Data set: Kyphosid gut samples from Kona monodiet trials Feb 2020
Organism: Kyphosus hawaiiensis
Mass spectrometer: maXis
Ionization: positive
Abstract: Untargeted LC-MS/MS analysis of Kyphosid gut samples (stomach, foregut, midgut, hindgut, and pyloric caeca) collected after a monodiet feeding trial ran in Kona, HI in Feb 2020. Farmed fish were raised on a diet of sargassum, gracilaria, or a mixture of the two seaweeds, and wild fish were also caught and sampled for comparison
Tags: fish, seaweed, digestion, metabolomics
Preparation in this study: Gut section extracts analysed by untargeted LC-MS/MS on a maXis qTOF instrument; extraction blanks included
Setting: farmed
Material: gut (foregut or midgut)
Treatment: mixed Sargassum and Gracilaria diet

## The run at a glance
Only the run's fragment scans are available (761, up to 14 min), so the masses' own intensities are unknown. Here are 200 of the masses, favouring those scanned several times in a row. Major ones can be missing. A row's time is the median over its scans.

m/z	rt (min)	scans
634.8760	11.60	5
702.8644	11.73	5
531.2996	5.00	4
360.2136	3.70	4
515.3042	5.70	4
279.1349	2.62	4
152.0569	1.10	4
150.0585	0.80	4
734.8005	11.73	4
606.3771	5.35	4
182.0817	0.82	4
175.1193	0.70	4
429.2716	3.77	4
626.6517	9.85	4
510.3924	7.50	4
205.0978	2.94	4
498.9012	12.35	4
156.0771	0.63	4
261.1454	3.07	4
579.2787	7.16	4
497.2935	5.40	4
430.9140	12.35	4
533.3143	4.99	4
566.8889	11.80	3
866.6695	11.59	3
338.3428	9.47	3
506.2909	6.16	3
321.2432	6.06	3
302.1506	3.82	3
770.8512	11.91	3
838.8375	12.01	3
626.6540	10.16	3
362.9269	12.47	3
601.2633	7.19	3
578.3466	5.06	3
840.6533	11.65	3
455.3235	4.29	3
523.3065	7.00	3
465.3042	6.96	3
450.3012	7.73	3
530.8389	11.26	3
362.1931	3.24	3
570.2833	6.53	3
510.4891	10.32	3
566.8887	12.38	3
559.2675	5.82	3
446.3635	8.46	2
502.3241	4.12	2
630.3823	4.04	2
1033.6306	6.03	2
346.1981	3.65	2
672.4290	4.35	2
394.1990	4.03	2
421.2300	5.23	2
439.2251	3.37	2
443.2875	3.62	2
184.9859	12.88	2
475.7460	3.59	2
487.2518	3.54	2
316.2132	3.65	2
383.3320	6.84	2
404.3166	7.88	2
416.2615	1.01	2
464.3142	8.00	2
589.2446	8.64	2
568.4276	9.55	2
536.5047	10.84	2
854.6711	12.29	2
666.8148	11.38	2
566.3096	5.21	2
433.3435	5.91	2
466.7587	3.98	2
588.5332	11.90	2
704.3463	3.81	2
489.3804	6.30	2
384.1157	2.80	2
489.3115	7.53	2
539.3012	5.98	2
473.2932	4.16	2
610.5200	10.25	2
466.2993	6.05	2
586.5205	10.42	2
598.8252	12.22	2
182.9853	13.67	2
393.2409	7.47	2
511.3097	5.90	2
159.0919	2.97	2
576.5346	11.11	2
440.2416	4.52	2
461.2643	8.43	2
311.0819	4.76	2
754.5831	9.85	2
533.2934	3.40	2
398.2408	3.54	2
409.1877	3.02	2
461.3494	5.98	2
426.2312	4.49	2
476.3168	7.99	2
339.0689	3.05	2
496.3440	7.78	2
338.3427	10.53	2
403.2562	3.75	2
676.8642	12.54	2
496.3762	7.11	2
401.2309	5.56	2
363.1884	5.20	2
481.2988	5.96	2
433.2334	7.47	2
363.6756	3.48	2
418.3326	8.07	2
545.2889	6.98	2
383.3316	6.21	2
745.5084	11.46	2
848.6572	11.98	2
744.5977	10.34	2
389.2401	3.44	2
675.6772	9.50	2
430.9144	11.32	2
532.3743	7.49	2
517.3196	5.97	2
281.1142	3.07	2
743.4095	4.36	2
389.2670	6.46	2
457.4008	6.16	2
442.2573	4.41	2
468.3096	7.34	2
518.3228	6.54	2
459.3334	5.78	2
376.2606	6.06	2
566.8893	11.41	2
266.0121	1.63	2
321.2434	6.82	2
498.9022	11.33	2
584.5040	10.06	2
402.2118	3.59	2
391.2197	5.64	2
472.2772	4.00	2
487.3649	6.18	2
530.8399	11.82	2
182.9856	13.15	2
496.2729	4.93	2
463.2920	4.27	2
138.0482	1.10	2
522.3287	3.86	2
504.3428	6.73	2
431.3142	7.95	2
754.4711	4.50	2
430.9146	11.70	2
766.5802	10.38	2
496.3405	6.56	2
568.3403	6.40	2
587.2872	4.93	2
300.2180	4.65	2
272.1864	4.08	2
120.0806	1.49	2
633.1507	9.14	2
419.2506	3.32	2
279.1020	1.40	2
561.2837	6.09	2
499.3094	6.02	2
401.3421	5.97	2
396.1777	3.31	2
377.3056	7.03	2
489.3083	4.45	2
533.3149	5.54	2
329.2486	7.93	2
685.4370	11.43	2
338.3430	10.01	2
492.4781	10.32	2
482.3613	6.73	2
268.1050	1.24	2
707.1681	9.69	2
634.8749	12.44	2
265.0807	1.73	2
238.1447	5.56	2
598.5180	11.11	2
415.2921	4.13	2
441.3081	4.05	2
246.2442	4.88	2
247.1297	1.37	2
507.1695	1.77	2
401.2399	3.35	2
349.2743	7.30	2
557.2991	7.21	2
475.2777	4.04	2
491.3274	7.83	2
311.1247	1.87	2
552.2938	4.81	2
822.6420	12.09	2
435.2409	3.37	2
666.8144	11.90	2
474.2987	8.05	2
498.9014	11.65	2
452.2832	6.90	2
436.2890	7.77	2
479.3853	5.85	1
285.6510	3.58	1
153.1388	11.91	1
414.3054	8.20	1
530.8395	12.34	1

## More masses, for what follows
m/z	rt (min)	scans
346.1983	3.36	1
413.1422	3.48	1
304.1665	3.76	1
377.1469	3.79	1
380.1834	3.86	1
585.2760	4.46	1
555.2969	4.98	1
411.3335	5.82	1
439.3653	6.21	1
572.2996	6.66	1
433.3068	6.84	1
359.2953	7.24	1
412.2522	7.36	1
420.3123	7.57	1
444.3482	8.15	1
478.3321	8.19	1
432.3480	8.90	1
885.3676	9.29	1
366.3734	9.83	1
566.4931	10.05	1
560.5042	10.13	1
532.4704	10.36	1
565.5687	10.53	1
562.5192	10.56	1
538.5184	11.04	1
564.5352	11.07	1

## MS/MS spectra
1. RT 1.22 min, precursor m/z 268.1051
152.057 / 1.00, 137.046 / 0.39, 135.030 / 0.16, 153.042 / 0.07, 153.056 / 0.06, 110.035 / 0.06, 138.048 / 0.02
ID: Tentative: 2'-Deoxyguanosine (C10H13N5O4, [M+H]+), C1C(O)C(CO)OC1n1cnc2c(=O)nc(N)[nH]c21, or a close isomer.
Peaks:
  110.035 = C4H4N3O+ loss of C6H10N2O3
  135.030 = C5H3N4O+ loss of C5H11NO3
  152.057 = C5H6N5O+ loss of C5H8O3

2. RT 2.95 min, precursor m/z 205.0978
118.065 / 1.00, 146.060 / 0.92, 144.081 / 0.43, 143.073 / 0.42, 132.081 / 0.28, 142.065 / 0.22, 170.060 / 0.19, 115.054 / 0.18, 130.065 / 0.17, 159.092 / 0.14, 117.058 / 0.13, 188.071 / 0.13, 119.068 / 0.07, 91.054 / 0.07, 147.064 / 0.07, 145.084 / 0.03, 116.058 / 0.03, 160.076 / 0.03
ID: Putatively Tryptophan (C11H12N2O2, [M+H]+): c1(CC(N)C(=O)O)c[nH]c2ccccc12 Isomers are not excluded. Belongs to Organoheterocyclic compounds > Indoles and derivatives.
Peaks:
  91.054 = C7H7+ loss of C4H6N2O2
  115.054 = C9H7+ loss of C2H6N2O2
  117.058 = C8H7N+•
  118.065 = C8H8N+ from *c1c[nH]c2ccccc12
  130.065 = C9H8N+ indolylmethyl (quinolinium)
  132.081 = C9H10N+ from *Cc1c[nH]c2ccccc12
  142.065 = C10H8N+ loss of CH5NO2
  143.073 = C10H9N+•
  144.081 = C10H10N+ loss of CH3NO2
  146.060 = C9H8NO+ loss of C2H5NO
  159.092 = C10H11N2+ tryptophan immonium
  170.060 = C11H8NO+ loss of H2O + NH3
  188.071 = C11H10NO2+ loss of NH3

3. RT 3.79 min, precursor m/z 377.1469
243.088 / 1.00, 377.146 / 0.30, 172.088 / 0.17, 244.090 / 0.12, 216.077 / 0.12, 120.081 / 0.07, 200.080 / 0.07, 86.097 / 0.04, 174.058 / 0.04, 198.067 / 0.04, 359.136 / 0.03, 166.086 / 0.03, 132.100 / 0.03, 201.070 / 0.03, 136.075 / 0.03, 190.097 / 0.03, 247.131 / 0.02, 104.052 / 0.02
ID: Riboflavin, Cc1cc2nc3c(=O)[nH]c(=O)nc-3n(CC(O)C(O)C(O)CO)c2cc1C; C17H20N4O6, [M+H]+. No standard was run. Class: Pteridines and derivatives.
Peaks:
  86.097 = C5H12N+
  120.081 = C8H10N+
  172.088 = C10H10N3+
  216.077 = C11H10N3O2+ loss of C6H11NO4
  243.088 = C12H11N4O2+ from *n1c2nc(=O)[nH]c(=O)c-2nc2cc(C)c(C)cc21
  377.146 = C17H21N4O6+ precursor
Ranked candidates for C17H20N4O6 [M+H]+:
  Riboflavin, Cc1cc2nc3c(=O)[nH]c(=O)nc-3n(CC(O)C(O)C(O)CO)c2cc1C 0.91
  not listed 0.09

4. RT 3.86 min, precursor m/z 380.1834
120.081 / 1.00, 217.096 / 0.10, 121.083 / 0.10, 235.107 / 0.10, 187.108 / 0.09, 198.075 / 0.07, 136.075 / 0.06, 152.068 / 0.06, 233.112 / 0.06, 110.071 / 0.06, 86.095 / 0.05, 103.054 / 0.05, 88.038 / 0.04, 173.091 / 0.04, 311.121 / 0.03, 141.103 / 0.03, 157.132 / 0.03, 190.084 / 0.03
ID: [M+H]+ of C18H25N3O6; a weak lead is Phe-Asp-Val, CC(C)C(NC(=O)C(CC(=O)O)NC(=O)C(N)Cc1ccccc1)C(=O)O or something close to it. Class: Carboxylic acids and derivatives.
Peaks:
  103.054 = C8H7+
  110.071 = C5H8N3+
  120.081 = C8H10N+
  136.075 = C8H10NO+
  187.108 = C8H15N2O3+ loss of C10H11NO3
  198.075 = C9H12NO4+ loss of C9H14N2O2
  233.112 = C9H17N2O5+ loss of C9H9NO
  235.107 = C12H15N2O3+ loss of C6H11NO3

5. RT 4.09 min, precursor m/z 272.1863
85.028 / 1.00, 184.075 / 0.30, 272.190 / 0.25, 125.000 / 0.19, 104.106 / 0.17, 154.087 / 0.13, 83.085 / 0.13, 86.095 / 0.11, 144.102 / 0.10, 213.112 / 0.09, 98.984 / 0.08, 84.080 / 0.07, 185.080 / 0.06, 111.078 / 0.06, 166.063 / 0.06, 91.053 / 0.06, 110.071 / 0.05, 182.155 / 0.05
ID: Level 3: CAR 7:1 | C14H25NO4 | [M+H]+.
Peaks:
  83.085 = C6H11+ loss of C8H15NO4
  84.080 = C5H10N+ loss of C9H16O4
  85.028 = C4H5O2+ loss of C10H21NO2
  91.053 = C7H7+
  144.102 = C7H14NO2+ loss of C7H12O2
  154.087 = C8H12NO2+ loss of C6H14O2
  213.112 = C11H17O4+ loss of C3H9N

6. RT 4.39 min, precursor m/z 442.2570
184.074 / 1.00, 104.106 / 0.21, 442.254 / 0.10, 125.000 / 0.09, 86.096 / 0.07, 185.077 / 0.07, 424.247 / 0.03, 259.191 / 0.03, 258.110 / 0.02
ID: A weak lead: LPC 11:0;O, C19H40NO8P, [M+H]+.
Peaks:
  86.096 = C5H12N+
  104.106 = C5H14NO+
  125.000 = C2H6O4P+
  184.074 = C5H15NO4P+
  442.254 = C19H41NO8P+ precursor

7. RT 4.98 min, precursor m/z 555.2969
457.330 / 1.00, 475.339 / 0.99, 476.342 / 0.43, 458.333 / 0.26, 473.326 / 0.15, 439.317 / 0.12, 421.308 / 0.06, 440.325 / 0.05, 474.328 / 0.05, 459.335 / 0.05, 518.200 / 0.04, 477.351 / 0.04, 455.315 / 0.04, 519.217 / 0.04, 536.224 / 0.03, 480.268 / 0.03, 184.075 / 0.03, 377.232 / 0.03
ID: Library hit: CC(CCCC(C)(O)COS(=O)(=O)O)C1CCC2C3C(O)CC4CC(O)CCC4(C)C3CC(O)C12C; C27H48O8S; [M+Na]+.
Peaks:
  457.330 = C27H46NaO4+ loss of H2O4S
  473.326 = C27H46NaO5+ loss of H2O3S
  475.339 = C27H48NaO5+ loss of SO3

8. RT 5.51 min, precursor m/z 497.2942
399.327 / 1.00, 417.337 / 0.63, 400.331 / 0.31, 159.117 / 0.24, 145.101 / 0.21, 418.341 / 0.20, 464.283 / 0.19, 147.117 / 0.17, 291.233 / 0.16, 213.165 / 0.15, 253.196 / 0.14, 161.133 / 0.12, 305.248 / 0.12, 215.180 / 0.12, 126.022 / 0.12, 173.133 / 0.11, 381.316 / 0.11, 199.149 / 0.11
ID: Level 2: CARP toxin | C27H48O8S | [M+H-2H2O]+ | CC(CCCC(CO)COS(=O)(=O)O)C1CCC2C3C(O)CC4CC(O)CCC4(C)C3CC(O)C12C Regioisomers cannot be ruled out by MS2. Class: Lipids and lipid-like molecules > Steroids and steroid derivatives.
Peaks:
  145.101 = C11H13+
  147.117 = C11H15+
  159.117 = C12H15+
  161.133 = C12H17+
  173.133 = C13H17+
  199.149 = C15H19+
  215.180 = C16H23+
  253.196 = C19H25+
  305.248 = C20H33O2+ loss of C7H12O4S
  381.316 = C24H45OS+ loss of C3O5
  399.327 = C27H43O2+ loss of H2O4S
  417.337 = C27H45O3+ loss of SO3

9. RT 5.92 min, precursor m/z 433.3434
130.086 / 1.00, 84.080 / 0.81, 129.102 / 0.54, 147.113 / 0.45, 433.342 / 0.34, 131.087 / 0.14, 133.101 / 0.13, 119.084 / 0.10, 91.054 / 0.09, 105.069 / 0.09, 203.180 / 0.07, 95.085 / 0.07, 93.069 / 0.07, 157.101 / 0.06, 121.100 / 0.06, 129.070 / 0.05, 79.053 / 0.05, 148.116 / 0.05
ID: [M+H]+ of FA 20:4 amide of lysine, C26H44N2O3.
Peaks:
  79.053 = C6H7+
  84.080 = C5H10N+
  91.054 = C7H7+
  93.069 = C7H9+
  95.085 = C7H11+
  105.069 = C8H9+
  121.100 = C9H13+
  129.070 = C10H9+
  129.102 = C6H13N2O+
  130.086 = C6H12NO2+
  133.101 = C10H13+
  147.113 = C6H15N2O2+
  157.101 = C12H13+
  203.180 = C15H23+
  433.342 = C26H45N2O3+ precursor

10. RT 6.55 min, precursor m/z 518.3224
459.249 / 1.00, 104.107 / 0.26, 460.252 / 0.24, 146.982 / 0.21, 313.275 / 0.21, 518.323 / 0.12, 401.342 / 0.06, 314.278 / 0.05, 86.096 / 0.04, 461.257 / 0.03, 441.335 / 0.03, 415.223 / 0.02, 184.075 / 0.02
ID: Level 3: C24H50NO7P | [M+Na]+ | LPC 16:0 or isomer. The spectrum gives chain length, not branching or attachment site. Class: lysophosphatidylcholine.
Peaks:
  86.096 = C5H12N+
  104.107 = C5H14NO+
  146.982 = C2H5NaO4P+
  313.275 = C19H37O3+
  415.223 = C19H37NaO6P+ loss of C5H13NO
  459.249 = C21H41NaO7P+ loss of C3H9N
  518.323 = C24H50NNaO7P+ precursor

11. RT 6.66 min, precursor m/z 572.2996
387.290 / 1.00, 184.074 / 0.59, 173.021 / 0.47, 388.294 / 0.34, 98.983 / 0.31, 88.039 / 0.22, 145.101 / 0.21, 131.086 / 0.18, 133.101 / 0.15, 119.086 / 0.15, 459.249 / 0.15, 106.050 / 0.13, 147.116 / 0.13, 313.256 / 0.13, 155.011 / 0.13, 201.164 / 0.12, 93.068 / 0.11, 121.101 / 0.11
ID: A weak lead: LPS 22:5, C28H46NO9P, [M+H]+.
Peaks:
  88.039 = C3H6NO2+
  98.983 = H4O4P+
  106.050 = C3H8NO3+
  119.086 = C9H11+
  121.101 = C9H13+
  131.086 = C10H11+
  133.101 = C10H13+
  145.101 = C11H13+
  147.116 = C11H15+
  155.011 = C3H8O5P+
  173.021 = C3H10O6P+
  184.074 = C5H15NO4P+
  201.164 = C15H21+
  387.290 = C25H39O3+ loss of C3H8NO6P
  459.249 = C23H40O7P+ loss of C5H7NO2

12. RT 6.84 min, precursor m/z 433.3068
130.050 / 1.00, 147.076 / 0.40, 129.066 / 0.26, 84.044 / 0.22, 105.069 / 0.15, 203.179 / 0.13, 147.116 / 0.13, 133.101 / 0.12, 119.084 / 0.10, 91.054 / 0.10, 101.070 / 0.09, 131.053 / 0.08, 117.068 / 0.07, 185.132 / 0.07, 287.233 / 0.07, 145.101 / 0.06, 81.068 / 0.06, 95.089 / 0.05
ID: [M+H]+ of FA 20:4 amide of glutamine, C25H40N2O4; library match, given at the level the spectrum supports. Double-bond position and branching are not determined. (N-acyl amide).
Peaks:
  84.044 = C4H6NO+
  91.054 = C7H7+
  129.066 = C5H9N2O2+
  130.050 = C5H8NO3+
  133.101 = C10H13+
  145.101 = C11H13+
  147.076 = C5H11N2O3+
  185.132 = C14H17+
  203.179 = C15H23+
  287.233 = C15H31N2O3+ loss of C10H10O

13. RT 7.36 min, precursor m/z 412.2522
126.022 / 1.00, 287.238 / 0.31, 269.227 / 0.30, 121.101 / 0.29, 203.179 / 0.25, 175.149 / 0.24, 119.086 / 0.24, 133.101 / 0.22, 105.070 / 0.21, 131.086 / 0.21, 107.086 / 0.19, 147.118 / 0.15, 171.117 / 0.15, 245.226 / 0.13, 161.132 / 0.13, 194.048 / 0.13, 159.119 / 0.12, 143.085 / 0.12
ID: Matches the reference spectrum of FA 20:4 amide of taurine: C22H37NO4S, ion [M+H]+. Belongs to N-acyl amide.
Peaks:
  105.070 = C8H9+
  107.086 = C8H11+
  119.086 = C9H11+
  121.101 = C9H13+
  126.022 = C2H8NO3S+
  131.086 = C10H11+
  133.101 = C10H13+
  143.085 = C11H11+
  147.118 = C11H15+
  161.132 = C12H17+
  171.117 = C13H15+
  194.048 = C6H12NO4S+
  203.179 = C15H23+
  245.226 = C18H29+ loss of C4H9NO4S
  269.227 = C20H29+

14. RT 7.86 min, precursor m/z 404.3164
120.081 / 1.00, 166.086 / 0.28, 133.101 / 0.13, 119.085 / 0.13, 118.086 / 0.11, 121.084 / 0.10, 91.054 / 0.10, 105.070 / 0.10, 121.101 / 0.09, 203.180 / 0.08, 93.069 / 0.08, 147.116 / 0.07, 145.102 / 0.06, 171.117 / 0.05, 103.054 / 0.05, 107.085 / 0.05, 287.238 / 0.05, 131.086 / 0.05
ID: C25H41NO3, [M+H]+: Phe-C16:0 or an isomer (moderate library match). CCCCCCCCCCCCCCCC(=O)NC(Cc1ccccc1)C(=O)O The isomer FA 20:4 amide of valine fits about as well.
Peaks:
  118.086 = C5H12NO2+
  119.085 = C9H11+
  120.081 = C8H10N+
  121.101 = C9H13+
  131.086 = C10H11+
  166.086 = C9H12NO2+

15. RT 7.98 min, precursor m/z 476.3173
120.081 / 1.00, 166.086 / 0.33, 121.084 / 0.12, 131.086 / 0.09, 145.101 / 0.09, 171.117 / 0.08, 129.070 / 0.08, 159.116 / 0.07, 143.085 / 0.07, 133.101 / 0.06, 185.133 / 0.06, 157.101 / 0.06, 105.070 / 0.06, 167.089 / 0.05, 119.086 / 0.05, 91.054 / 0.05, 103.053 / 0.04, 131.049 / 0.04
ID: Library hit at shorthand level: FA 22:6 amide of phenylalanine | C31H41NO3 | [M+H]+.
Peaks:
  91.054 = C7H7+
  103.053 = C8H7+
  105.070 = C8H9+
  119.086 = C9H11+
  120.081 = C8H10N+
  129.070 = C10H9+
  131.049 = C9H7O+
  131.086 = C10H11+
  133.101 = C10H13+
  143.085 = C11H11+
  145.101 = C11H13+
  157.101 = C12H13+
  159.116 = C12H15+
  166.086 = C9H12NO2+
  171.117 = C13H15+
  185.133 = C14H17+

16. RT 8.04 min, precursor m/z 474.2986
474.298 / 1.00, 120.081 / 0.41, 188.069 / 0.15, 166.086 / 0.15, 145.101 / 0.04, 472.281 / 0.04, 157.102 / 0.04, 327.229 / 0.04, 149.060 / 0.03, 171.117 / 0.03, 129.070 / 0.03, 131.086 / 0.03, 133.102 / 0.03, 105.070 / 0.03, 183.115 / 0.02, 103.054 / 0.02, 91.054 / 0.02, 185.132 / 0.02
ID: Probably FA 20:4 amide of phenylalanine, C29H41NO3, as [M+Na]+.
Peaks:
  91.054 = C7H7+
  103.054 = C8H7+
  105.070 = C8H9+
  120.081 = C8H10N+
  129.070 = C10H9+
  145.101 = C11H13+
  149.060 = C9H9O2+
  166.086 = C9H12NO2+
  171.117 = C13H15+
  185.132 = C14H17+
  327.229 = C20H32NaO2+ loss of C9H9NO
  474.298 = C29H41NNaO3+ precursor

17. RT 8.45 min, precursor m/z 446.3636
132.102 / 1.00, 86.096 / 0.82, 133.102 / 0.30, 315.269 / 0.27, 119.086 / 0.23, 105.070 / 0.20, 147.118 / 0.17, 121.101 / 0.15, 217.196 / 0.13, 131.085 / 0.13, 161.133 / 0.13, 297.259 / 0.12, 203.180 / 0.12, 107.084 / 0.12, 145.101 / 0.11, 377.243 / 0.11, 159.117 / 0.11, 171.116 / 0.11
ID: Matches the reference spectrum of FA 22:4 amide of leucine: C28H47NO3, ion [M+H]+. (N-acyl amide).
Peaks:
  86.096 = C5H12N+
  105.070 = C8H9+
  119.086 = C9H11+
  121.101 = C9H13+
  131.085 = C10H11+
  132.102 = C6H14NO2+
  145.101 = C11H13+
  159.117 = C12H15+
  161.133 = C12H17+
  171.116 = C13H15+
  217.196 = C16H25+
  315.269 = C22H35O+ loss of C6H13NO2

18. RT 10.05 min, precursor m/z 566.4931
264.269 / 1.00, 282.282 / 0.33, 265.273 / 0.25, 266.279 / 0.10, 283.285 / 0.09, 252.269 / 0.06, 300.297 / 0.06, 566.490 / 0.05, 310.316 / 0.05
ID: A weak lead: Cer 38:6;O2, C38H65NO3, [M+H-H2O]+.
Peaks:
  252.269 = C17H34N+
  264.269 = C18H34N+
  566.490 = C38H64NO2+ precursor

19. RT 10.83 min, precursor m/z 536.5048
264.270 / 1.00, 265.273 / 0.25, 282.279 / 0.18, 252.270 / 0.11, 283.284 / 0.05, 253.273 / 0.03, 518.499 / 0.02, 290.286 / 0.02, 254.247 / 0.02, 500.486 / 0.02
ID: Fragments are those of a ceramide. Mass fits Cer 18:1;O2/16:1, C34H65NO3, as [M+H]+.
Peaks:
  282.279 = C18H36NO+

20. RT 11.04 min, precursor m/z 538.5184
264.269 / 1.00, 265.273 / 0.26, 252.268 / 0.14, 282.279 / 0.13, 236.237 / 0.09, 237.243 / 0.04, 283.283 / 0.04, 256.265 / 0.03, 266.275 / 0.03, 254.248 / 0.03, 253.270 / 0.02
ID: ceramide; Cer 18:1;O2/16:0; C34H67NO3; [M+H]+.
Peaks:
  236.237 = C16H30N+
  252.268 = C17H34N+
  264.269 = C18H34N+
  282.279 = C18H36NO+

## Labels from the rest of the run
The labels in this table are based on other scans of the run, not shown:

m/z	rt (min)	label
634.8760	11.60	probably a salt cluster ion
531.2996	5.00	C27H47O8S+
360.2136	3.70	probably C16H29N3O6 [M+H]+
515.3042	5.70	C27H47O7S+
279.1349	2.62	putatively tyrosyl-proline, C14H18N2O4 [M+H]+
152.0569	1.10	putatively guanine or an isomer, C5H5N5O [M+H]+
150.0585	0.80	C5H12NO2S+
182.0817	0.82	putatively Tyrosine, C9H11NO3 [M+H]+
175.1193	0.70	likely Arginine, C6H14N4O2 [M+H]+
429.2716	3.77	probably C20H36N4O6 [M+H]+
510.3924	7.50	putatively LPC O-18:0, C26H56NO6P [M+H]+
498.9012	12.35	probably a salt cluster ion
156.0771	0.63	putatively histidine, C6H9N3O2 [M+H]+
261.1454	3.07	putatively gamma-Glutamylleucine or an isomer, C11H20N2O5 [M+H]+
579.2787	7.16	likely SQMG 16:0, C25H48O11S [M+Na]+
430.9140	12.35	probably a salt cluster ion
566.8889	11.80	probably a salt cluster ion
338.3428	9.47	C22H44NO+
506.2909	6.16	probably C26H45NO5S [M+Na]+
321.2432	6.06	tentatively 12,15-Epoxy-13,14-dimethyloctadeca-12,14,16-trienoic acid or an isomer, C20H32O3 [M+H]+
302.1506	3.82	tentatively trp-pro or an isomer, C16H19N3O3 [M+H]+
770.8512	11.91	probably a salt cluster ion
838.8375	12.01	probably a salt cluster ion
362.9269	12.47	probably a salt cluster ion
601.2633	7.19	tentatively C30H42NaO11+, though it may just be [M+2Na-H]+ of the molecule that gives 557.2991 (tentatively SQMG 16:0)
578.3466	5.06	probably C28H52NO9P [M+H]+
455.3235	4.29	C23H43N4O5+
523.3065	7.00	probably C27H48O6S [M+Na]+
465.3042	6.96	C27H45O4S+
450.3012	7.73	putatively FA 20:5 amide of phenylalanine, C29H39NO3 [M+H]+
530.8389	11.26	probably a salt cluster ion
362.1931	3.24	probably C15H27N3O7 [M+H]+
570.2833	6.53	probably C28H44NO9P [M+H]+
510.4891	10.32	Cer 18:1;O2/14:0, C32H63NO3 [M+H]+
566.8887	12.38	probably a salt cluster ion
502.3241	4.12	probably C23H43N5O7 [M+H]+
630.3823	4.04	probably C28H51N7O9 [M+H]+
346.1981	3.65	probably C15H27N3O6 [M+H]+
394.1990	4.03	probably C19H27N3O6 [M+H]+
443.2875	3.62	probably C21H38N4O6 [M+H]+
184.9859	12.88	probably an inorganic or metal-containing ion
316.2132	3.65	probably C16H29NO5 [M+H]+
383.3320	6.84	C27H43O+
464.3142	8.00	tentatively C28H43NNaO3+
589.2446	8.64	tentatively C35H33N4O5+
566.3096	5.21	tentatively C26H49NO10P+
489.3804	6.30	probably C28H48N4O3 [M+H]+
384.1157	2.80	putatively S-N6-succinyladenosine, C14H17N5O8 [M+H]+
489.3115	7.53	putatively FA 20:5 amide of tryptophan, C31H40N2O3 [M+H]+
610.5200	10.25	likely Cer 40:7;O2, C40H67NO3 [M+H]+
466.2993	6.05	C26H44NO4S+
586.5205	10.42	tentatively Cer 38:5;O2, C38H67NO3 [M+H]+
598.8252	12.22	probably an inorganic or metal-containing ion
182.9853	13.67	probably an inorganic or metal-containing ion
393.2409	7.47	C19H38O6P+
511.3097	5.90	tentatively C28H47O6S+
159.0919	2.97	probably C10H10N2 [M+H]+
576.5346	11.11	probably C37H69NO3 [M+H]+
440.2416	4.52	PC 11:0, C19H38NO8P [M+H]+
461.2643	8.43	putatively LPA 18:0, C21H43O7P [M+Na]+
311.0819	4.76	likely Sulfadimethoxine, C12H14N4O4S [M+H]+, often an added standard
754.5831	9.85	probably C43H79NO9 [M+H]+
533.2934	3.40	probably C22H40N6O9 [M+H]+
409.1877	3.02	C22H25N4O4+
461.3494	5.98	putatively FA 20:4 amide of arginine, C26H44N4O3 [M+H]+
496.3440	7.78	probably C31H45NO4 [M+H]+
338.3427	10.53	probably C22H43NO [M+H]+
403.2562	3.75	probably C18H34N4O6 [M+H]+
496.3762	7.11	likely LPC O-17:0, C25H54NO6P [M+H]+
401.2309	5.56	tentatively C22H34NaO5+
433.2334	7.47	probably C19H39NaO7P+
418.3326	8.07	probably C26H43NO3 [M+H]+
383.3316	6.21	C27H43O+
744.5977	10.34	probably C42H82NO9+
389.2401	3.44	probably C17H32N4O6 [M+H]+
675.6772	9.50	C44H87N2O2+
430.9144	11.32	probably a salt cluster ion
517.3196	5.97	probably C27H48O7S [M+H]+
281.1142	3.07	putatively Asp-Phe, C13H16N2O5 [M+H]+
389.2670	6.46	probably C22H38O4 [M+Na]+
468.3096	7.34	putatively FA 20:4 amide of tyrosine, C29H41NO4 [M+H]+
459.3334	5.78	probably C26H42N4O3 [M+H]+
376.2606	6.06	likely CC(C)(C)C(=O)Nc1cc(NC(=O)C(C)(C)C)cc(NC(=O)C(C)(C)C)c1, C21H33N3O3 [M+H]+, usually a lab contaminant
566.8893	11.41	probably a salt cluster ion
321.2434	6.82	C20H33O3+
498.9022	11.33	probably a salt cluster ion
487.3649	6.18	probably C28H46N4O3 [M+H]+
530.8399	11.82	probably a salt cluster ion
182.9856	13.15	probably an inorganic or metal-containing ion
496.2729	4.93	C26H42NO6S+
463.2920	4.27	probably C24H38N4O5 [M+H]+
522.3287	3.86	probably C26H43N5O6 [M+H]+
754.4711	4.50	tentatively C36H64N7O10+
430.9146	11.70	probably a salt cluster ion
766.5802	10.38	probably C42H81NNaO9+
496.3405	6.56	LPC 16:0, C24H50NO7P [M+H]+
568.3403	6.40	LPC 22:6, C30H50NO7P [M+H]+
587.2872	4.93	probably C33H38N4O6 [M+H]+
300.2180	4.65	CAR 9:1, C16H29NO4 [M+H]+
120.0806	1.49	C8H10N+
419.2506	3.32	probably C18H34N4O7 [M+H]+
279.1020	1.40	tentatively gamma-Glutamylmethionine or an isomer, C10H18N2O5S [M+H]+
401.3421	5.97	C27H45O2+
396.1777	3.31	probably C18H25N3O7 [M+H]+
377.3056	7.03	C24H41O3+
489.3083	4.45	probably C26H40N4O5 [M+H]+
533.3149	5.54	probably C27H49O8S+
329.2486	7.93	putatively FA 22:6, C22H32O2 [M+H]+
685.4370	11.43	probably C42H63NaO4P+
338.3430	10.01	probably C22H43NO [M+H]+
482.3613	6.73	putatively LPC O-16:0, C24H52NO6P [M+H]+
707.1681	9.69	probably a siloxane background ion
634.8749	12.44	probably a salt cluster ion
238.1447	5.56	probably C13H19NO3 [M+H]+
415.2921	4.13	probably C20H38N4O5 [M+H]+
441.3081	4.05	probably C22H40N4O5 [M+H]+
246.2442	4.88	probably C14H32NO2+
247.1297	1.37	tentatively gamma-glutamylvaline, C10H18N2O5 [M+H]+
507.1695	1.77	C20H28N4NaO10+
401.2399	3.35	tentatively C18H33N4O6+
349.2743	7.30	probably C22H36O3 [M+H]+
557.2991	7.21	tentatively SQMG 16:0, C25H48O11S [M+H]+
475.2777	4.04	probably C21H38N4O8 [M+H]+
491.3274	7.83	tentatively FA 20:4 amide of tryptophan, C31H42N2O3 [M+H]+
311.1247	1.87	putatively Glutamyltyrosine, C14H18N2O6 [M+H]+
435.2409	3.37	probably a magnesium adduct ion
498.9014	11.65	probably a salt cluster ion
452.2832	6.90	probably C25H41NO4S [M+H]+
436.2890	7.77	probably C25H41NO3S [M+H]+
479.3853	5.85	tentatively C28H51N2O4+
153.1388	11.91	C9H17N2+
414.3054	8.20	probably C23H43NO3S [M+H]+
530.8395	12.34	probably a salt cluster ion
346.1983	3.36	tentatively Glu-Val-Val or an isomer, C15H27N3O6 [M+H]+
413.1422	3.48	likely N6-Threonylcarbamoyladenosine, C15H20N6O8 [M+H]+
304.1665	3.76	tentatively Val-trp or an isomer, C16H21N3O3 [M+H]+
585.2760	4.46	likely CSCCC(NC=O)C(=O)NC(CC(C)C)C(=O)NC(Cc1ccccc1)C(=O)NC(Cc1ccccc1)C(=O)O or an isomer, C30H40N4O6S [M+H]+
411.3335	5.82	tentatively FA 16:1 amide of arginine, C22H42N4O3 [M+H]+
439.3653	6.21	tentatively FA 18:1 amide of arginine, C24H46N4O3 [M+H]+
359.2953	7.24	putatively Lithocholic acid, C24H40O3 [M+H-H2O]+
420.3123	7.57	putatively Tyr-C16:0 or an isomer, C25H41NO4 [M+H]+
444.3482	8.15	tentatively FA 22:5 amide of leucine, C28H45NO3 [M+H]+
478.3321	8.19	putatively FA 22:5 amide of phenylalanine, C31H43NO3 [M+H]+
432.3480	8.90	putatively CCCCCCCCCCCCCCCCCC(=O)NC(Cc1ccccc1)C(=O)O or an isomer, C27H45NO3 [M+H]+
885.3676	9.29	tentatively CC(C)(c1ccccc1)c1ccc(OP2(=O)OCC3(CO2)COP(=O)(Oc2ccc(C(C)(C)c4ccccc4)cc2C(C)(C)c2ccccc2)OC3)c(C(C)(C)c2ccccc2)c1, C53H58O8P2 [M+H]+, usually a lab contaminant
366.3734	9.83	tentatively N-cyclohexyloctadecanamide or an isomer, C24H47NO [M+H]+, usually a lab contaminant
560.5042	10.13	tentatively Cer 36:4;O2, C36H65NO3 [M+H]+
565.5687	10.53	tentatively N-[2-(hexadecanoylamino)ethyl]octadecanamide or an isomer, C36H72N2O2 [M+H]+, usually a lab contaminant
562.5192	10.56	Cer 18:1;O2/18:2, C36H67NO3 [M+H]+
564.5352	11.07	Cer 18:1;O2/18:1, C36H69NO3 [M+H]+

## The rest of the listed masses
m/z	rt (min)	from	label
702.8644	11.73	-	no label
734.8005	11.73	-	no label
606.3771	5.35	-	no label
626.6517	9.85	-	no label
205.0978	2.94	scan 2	putatively Tryptophan, C11H12N2O2 [M+H]+
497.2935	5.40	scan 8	putatively CARP toxin, C27H48O8S [M+H-2H2O]+
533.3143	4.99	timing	probably [M+H]+ of the molecule that gives 555.2969 (C27H48O8S)
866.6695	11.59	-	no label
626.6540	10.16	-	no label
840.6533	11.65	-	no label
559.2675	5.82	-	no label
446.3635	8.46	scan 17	putatively FA 22:4 amide of leucine, C28H47NO3 [M+H]+
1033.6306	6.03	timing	probably [2M+H]+ of the molecule that gives 517.3196 (C27H48O7S)
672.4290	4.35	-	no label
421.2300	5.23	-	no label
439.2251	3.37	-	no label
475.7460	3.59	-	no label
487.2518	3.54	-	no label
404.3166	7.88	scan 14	tentatively Phe-C16:0 or an isomer, C25H41NO3 [M+H]+
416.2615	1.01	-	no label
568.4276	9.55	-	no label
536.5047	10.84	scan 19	Cer 18:1;O2/16:1, C34H65NO3 [M+H]+
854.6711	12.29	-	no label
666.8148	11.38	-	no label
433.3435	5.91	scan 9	FA 20:4 amide of lysine, C26H44N2O3 [M+H]+
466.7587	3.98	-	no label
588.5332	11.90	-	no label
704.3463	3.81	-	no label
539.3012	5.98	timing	probably [M+Na]+ of the molecule that gives 517.3196 (C27H48O7S)
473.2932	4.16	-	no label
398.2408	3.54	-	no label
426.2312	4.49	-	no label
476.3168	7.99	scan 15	putatively FA 22:6 amide of phenylalanine, C31H41NO3 [M+H]+
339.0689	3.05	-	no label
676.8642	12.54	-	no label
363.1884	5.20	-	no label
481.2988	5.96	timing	probably [M+H-2H2O]+ of the molecule that gives 517.3196 (C27H48O7S)
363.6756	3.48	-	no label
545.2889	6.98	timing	probably [M+2Na-H]+ of the molecule that gives 523.3065 (C27H48O6S)
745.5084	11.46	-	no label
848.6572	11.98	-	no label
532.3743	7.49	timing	probably [M+Na]+ of the molecule that gives 510.3924 (putatively LPC O-18:0)
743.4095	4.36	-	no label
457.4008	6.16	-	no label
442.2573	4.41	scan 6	tentatively LPC 11:0;O, C19H40NO8P [M+H]+
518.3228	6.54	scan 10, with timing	probably [M+Na]+ of the molecule that gives 496.3405 (LPC 16:0)
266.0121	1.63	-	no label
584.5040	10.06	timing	probably [M+H]+ of the molecule that gives 566.4931 (tentatively Cer 38:6;O2)
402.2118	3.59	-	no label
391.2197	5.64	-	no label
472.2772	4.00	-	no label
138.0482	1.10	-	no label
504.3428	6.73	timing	probably [M+Na]+ of the molecule that gives 482.3613 (putatively LPC O-16:0)
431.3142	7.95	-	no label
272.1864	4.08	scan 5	CAR 7:1, C14H25NO4 [M+H]+
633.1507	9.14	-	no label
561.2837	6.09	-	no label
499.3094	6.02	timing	probably [M+H-H2O]+ of the molecule that gives 517.3196 (C27H48O7S)
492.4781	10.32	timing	probably [M+H-H2O]+ of the molecule that gives 510.4891 (Cer 18:1;O2/14:0)
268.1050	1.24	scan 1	tentatively 2'-Deoxyguanosine or an isomer, C10H13N5O4 [M+H]+
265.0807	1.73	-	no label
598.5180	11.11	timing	probably [M+Na]+ of the molecule that gives 576.5346 (C37H69NO3)
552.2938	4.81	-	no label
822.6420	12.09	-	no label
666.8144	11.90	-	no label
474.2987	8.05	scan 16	likely FA 20:4 amide of phenylalanine, C29H41NO3 [M+Na]+
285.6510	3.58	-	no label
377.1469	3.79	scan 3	Riboflavin, C17H20N4O6 [M+H]+
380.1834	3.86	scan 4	tentatively Phe-Asp-Val or an isomer, C18H25N3O6 [M+H]+
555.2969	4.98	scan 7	putatively CC(CCCC(C)(O)COS(=O)(=O)O)C1CCC2C3C(O)CC4CC(O)CCC4(C)C3CC(O)C12C, C27H48O8S [M+Na]+
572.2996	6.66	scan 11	tentatively LPS 22:5, C28H46NO9P [M+H]+
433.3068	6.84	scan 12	putatively FA 20:4 amide of glutamine, C25H40N2O4 [M+H]+
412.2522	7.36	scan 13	putatively FA 20:4 amide of taurine, C22H37NO4S [M+H]+
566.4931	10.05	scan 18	tentatively Cer 38:6;O2, C38H65NO3 [M+H-H2O]+
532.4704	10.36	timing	probably [M+Na]+ of the molecule that gives 510.4891 (Cer 18:1;O2/14:0)
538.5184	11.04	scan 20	Cer 18:1;O2/16:0, C34H67NO3 [M+H]+

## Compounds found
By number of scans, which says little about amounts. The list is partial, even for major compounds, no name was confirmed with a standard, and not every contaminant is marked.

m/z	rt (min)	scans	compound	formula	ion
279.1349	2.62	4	putatively tyrosyl-proline	C14H18N2O4	[M+H]+
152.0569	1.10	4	putatively guanine or an isomer	C5H5N5O	[M+H]+
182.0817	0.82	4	putatively Tyrosine	C9H11NO3	[M+H]+
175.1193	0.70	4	likely Arginine	C6H14N4O2	[M+H]+
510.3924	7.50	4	putatively LPC O-18:0	C26H56NO6P	[M+H]+
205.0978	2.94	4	putatively Tryptophan	C11H12N2O2	[M+H]+
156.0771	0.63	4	putatively histidine	C6H9N3O2	[M+H]+
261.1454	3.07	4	putatively gamma-Glutamylleucine or an isomer	C11H20N2O5	[M+H]+
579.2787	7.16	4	likely SQMG 16:0	C25H48O11S	[M+Na]+
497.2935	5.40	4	putatively CARP toxin	C27H48O8S	[M+H-2H2O]+
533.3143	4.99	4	putatively CC(CCCC(C)(O)COS(=O)(=O)O)C1CCC2C3C(O)CC4CC(O)CCC4(C)C3CC(O)C12C	C27H48O8S	probably [M+H]+
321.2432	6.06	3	tentatively 12,15-Epoxy-13,14-dimethyloctadeca-12,14,16-trienoic acid or an isomer	C20H32O3	[M+H]+
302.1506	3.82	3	tentatively trp-pro or an isomer	C16H19N3O3	[M+H]+
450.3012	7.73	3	putatively FA 20:5 amide of phenylalanine	C29H39NO3	[M+H]+
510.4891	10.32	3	Cer 18:1;O2/14:0	C32H63NO3	[M+H]+
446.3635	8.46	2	putatively FA 22:4 amide of leucine	C28H47NO3	[M+H]+
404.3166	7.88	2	tentatively Phe-C16:0 or an isomer	C25H41NO3	[M+H]+
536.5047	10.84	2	Cer 18:1;O2/16:1	C34H65NO3	[M+H]+
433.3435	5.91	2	FA 20:4 amide of lysine	C26H44N2O3	[M+H]+
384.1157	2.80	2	putatively S-N6-succinyladenosine	C14H17N5O8	[M+H]+
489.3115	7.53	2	putatively FA 20:5 amide of tryptophan	C31H40N2O3	[M+H]+
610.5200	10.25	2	likely Cer 40:7;O2	C40H67NO3	[M+H]+
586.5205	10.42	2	tentatively Cer 38:5;O2	C38H67NO3	[M+H]+
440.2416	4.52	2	PC 11:0	C19H38NO8P	[M+H]+
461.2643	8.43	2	putatively LPA 18:0	C21H43O7P	[M+Na]+
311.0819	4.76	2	likely Sulfadimethoxine, often an added standard	C12H14N4O4S	[M+H]+
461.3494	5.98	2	putatively FA 20:4 amide of arginine	C26H44N4O3	[M+H]+
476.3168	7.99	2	putatively FA 22:6 amide of phenylalanine	C31H41NO3	[M+H]+
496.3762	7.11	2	likely LPC O-17:0	C25H54NO6P	[M+H]+
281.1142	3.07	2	putatively Asp-Phe	C13H16N2O5	[M+H]+
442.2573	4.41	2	tentatively LPC 11:0;O	C19H40NO8P	[M+H]+
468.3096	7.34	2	putatively FA 20:4 amide of tyrosine	C29H41NO4	[M+H]+
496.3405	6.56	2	LPC 16:0	C24H50NO7P	[M+H]+
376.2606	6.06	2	likely CC(C)(C)C(=O)Nc1cc(NC(=O)C(C)(C)C)cc(NC(=O)C(C)(C)C)c1, usually a lab contaminant	C21H33N3O3	[M+H]+
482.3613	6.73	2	putatively LPC O-16:0	C24H52NO6P	[M+H]+
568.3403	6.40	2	LPC 22:6	C30H50NO7P	[M+H]+
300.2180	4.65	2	CAR 9:1	C16H29NO4	[M+H]+
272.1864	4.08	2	CAR 7:1	C14H25NO4	[M+H]+
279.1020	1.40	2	tentatively gamma-Glutamylmethionine or an isomer	C10H18N2O5S	[M+H]+
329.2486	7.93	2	putatively FA 22:6	C22H32O2	[M+H]+
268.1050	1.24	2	tentatively 2'-Deoxyguanosine or an isomer	C10H13N5O4	[M+H]+
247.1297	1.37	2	tentatively gamma-glutamylvaline	C10H18N2O5	[M+H]+
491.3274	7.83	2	tentatively FA 20:4 amide of tryptophan	C31H42N2O3	[M+H]+
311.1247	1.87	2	putatively Glutamyltyrosine	C14H18N2O6	[M+H]+
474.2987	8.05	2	likely FA 20:4 amide of phenylalanine	C29H41NO3	[M+Na]+
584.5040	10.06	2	tentatively Cer 38:6;O2	C38H65NO3	probably [M+H]+
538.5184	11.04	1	Cer 18:1;O2/16:0	C34H67NO3	[M+H]+
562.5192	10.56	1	Cer 18:1;O2/18:2	C36H67NO3	[M+H]+
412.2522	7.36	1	putatively FA 20:4 amide of taurine	C22H37NO4S	[M+H]+
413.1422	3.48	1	likely N6-Threonylcarbamoyladenosine	C15H20N6O8	[M+H]+
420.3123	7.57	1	putatively Tyr-C16:0 or an isomer	C25H41NO4	[M+H]+
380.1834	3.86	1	tentatively Phe-Asp-Val or an isomer	C18H25N3O6	[M+H]+
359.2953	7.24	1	putatively Lithocholic acid	C24H40O3	[M+H-H2O]+
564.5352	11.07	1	Cer 18:1;O2/18:1	C36H69NO3	[M+H]+
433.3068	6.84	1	putatively FA 20:4 amide of glutamine	C25H40N2O4	[M+H]+
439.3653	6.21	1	tentatively FA 18:1 amide of arginine	C24H46N4O3	[M+H]+
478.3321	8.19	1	putatively FA 22:5 amide of phenylalanine	C31H43NO3	[M+H]+
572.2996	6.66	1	tentatively LPS 22:5	C28H46NO9P	[M+H]+
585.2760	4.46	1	likely CSCCC(NC=O)C(=O)NC(CC(C)C)C(=O)NC(Cc1ccccc1)C(=O)NC(Cc1ccccc1)C(=O)O or an isomer	C30H40N4O6S	[M+H]+
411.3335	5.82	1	tentatively FA 16:1 amide of arginine	C22H42N4O3	[M+H]+
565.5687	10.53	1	tentatively N-[2-(hexadecanoylamino)ethyl]octadecanamide or an isomer, usually a lab contaminant	C36H72N2O2	[M+H]+
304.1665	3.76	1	tentatively Val-trp or an isomer	C16H21N3O3	[M+H]+
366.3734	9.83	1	tentatively N-cyclohexyloctadecanamide or an isomer, usually a lab contaminant	C24H47NO	[M+H]+
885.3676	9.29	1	tentatively CC(C)(c1ccccc1)c1ccc(OP2(=O)OCC3(CO2)COP(=O)(Oc2ccc(C(C)(C)c4ccccc4)cc2C(C)(C)c2ccccc2)OC3)c(C(C)(C)c2ccccc2)c1, usually a lab contaminant	C53H58O8P2	[M+H]+
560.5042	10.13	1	tentatively Cer 36:4;O2	C36H65NO3	[M+H]+
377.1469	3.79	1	Riboflavin	C17H20N4O6	[M+H]+
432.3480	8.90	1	putatively CCCCCCCCCCCCCCCCCC(=O)NC(Cc1ccccc1)C(=O)O or an isomer	C27H45NO3	[M+H]+
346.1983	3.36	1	tentatively Glu-Val-Val or an isomer	C15H27N3O6	[M+H]+
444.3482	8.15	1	tentatively FA 22:5 amide of leucine	C28H45NO3	[M+H]+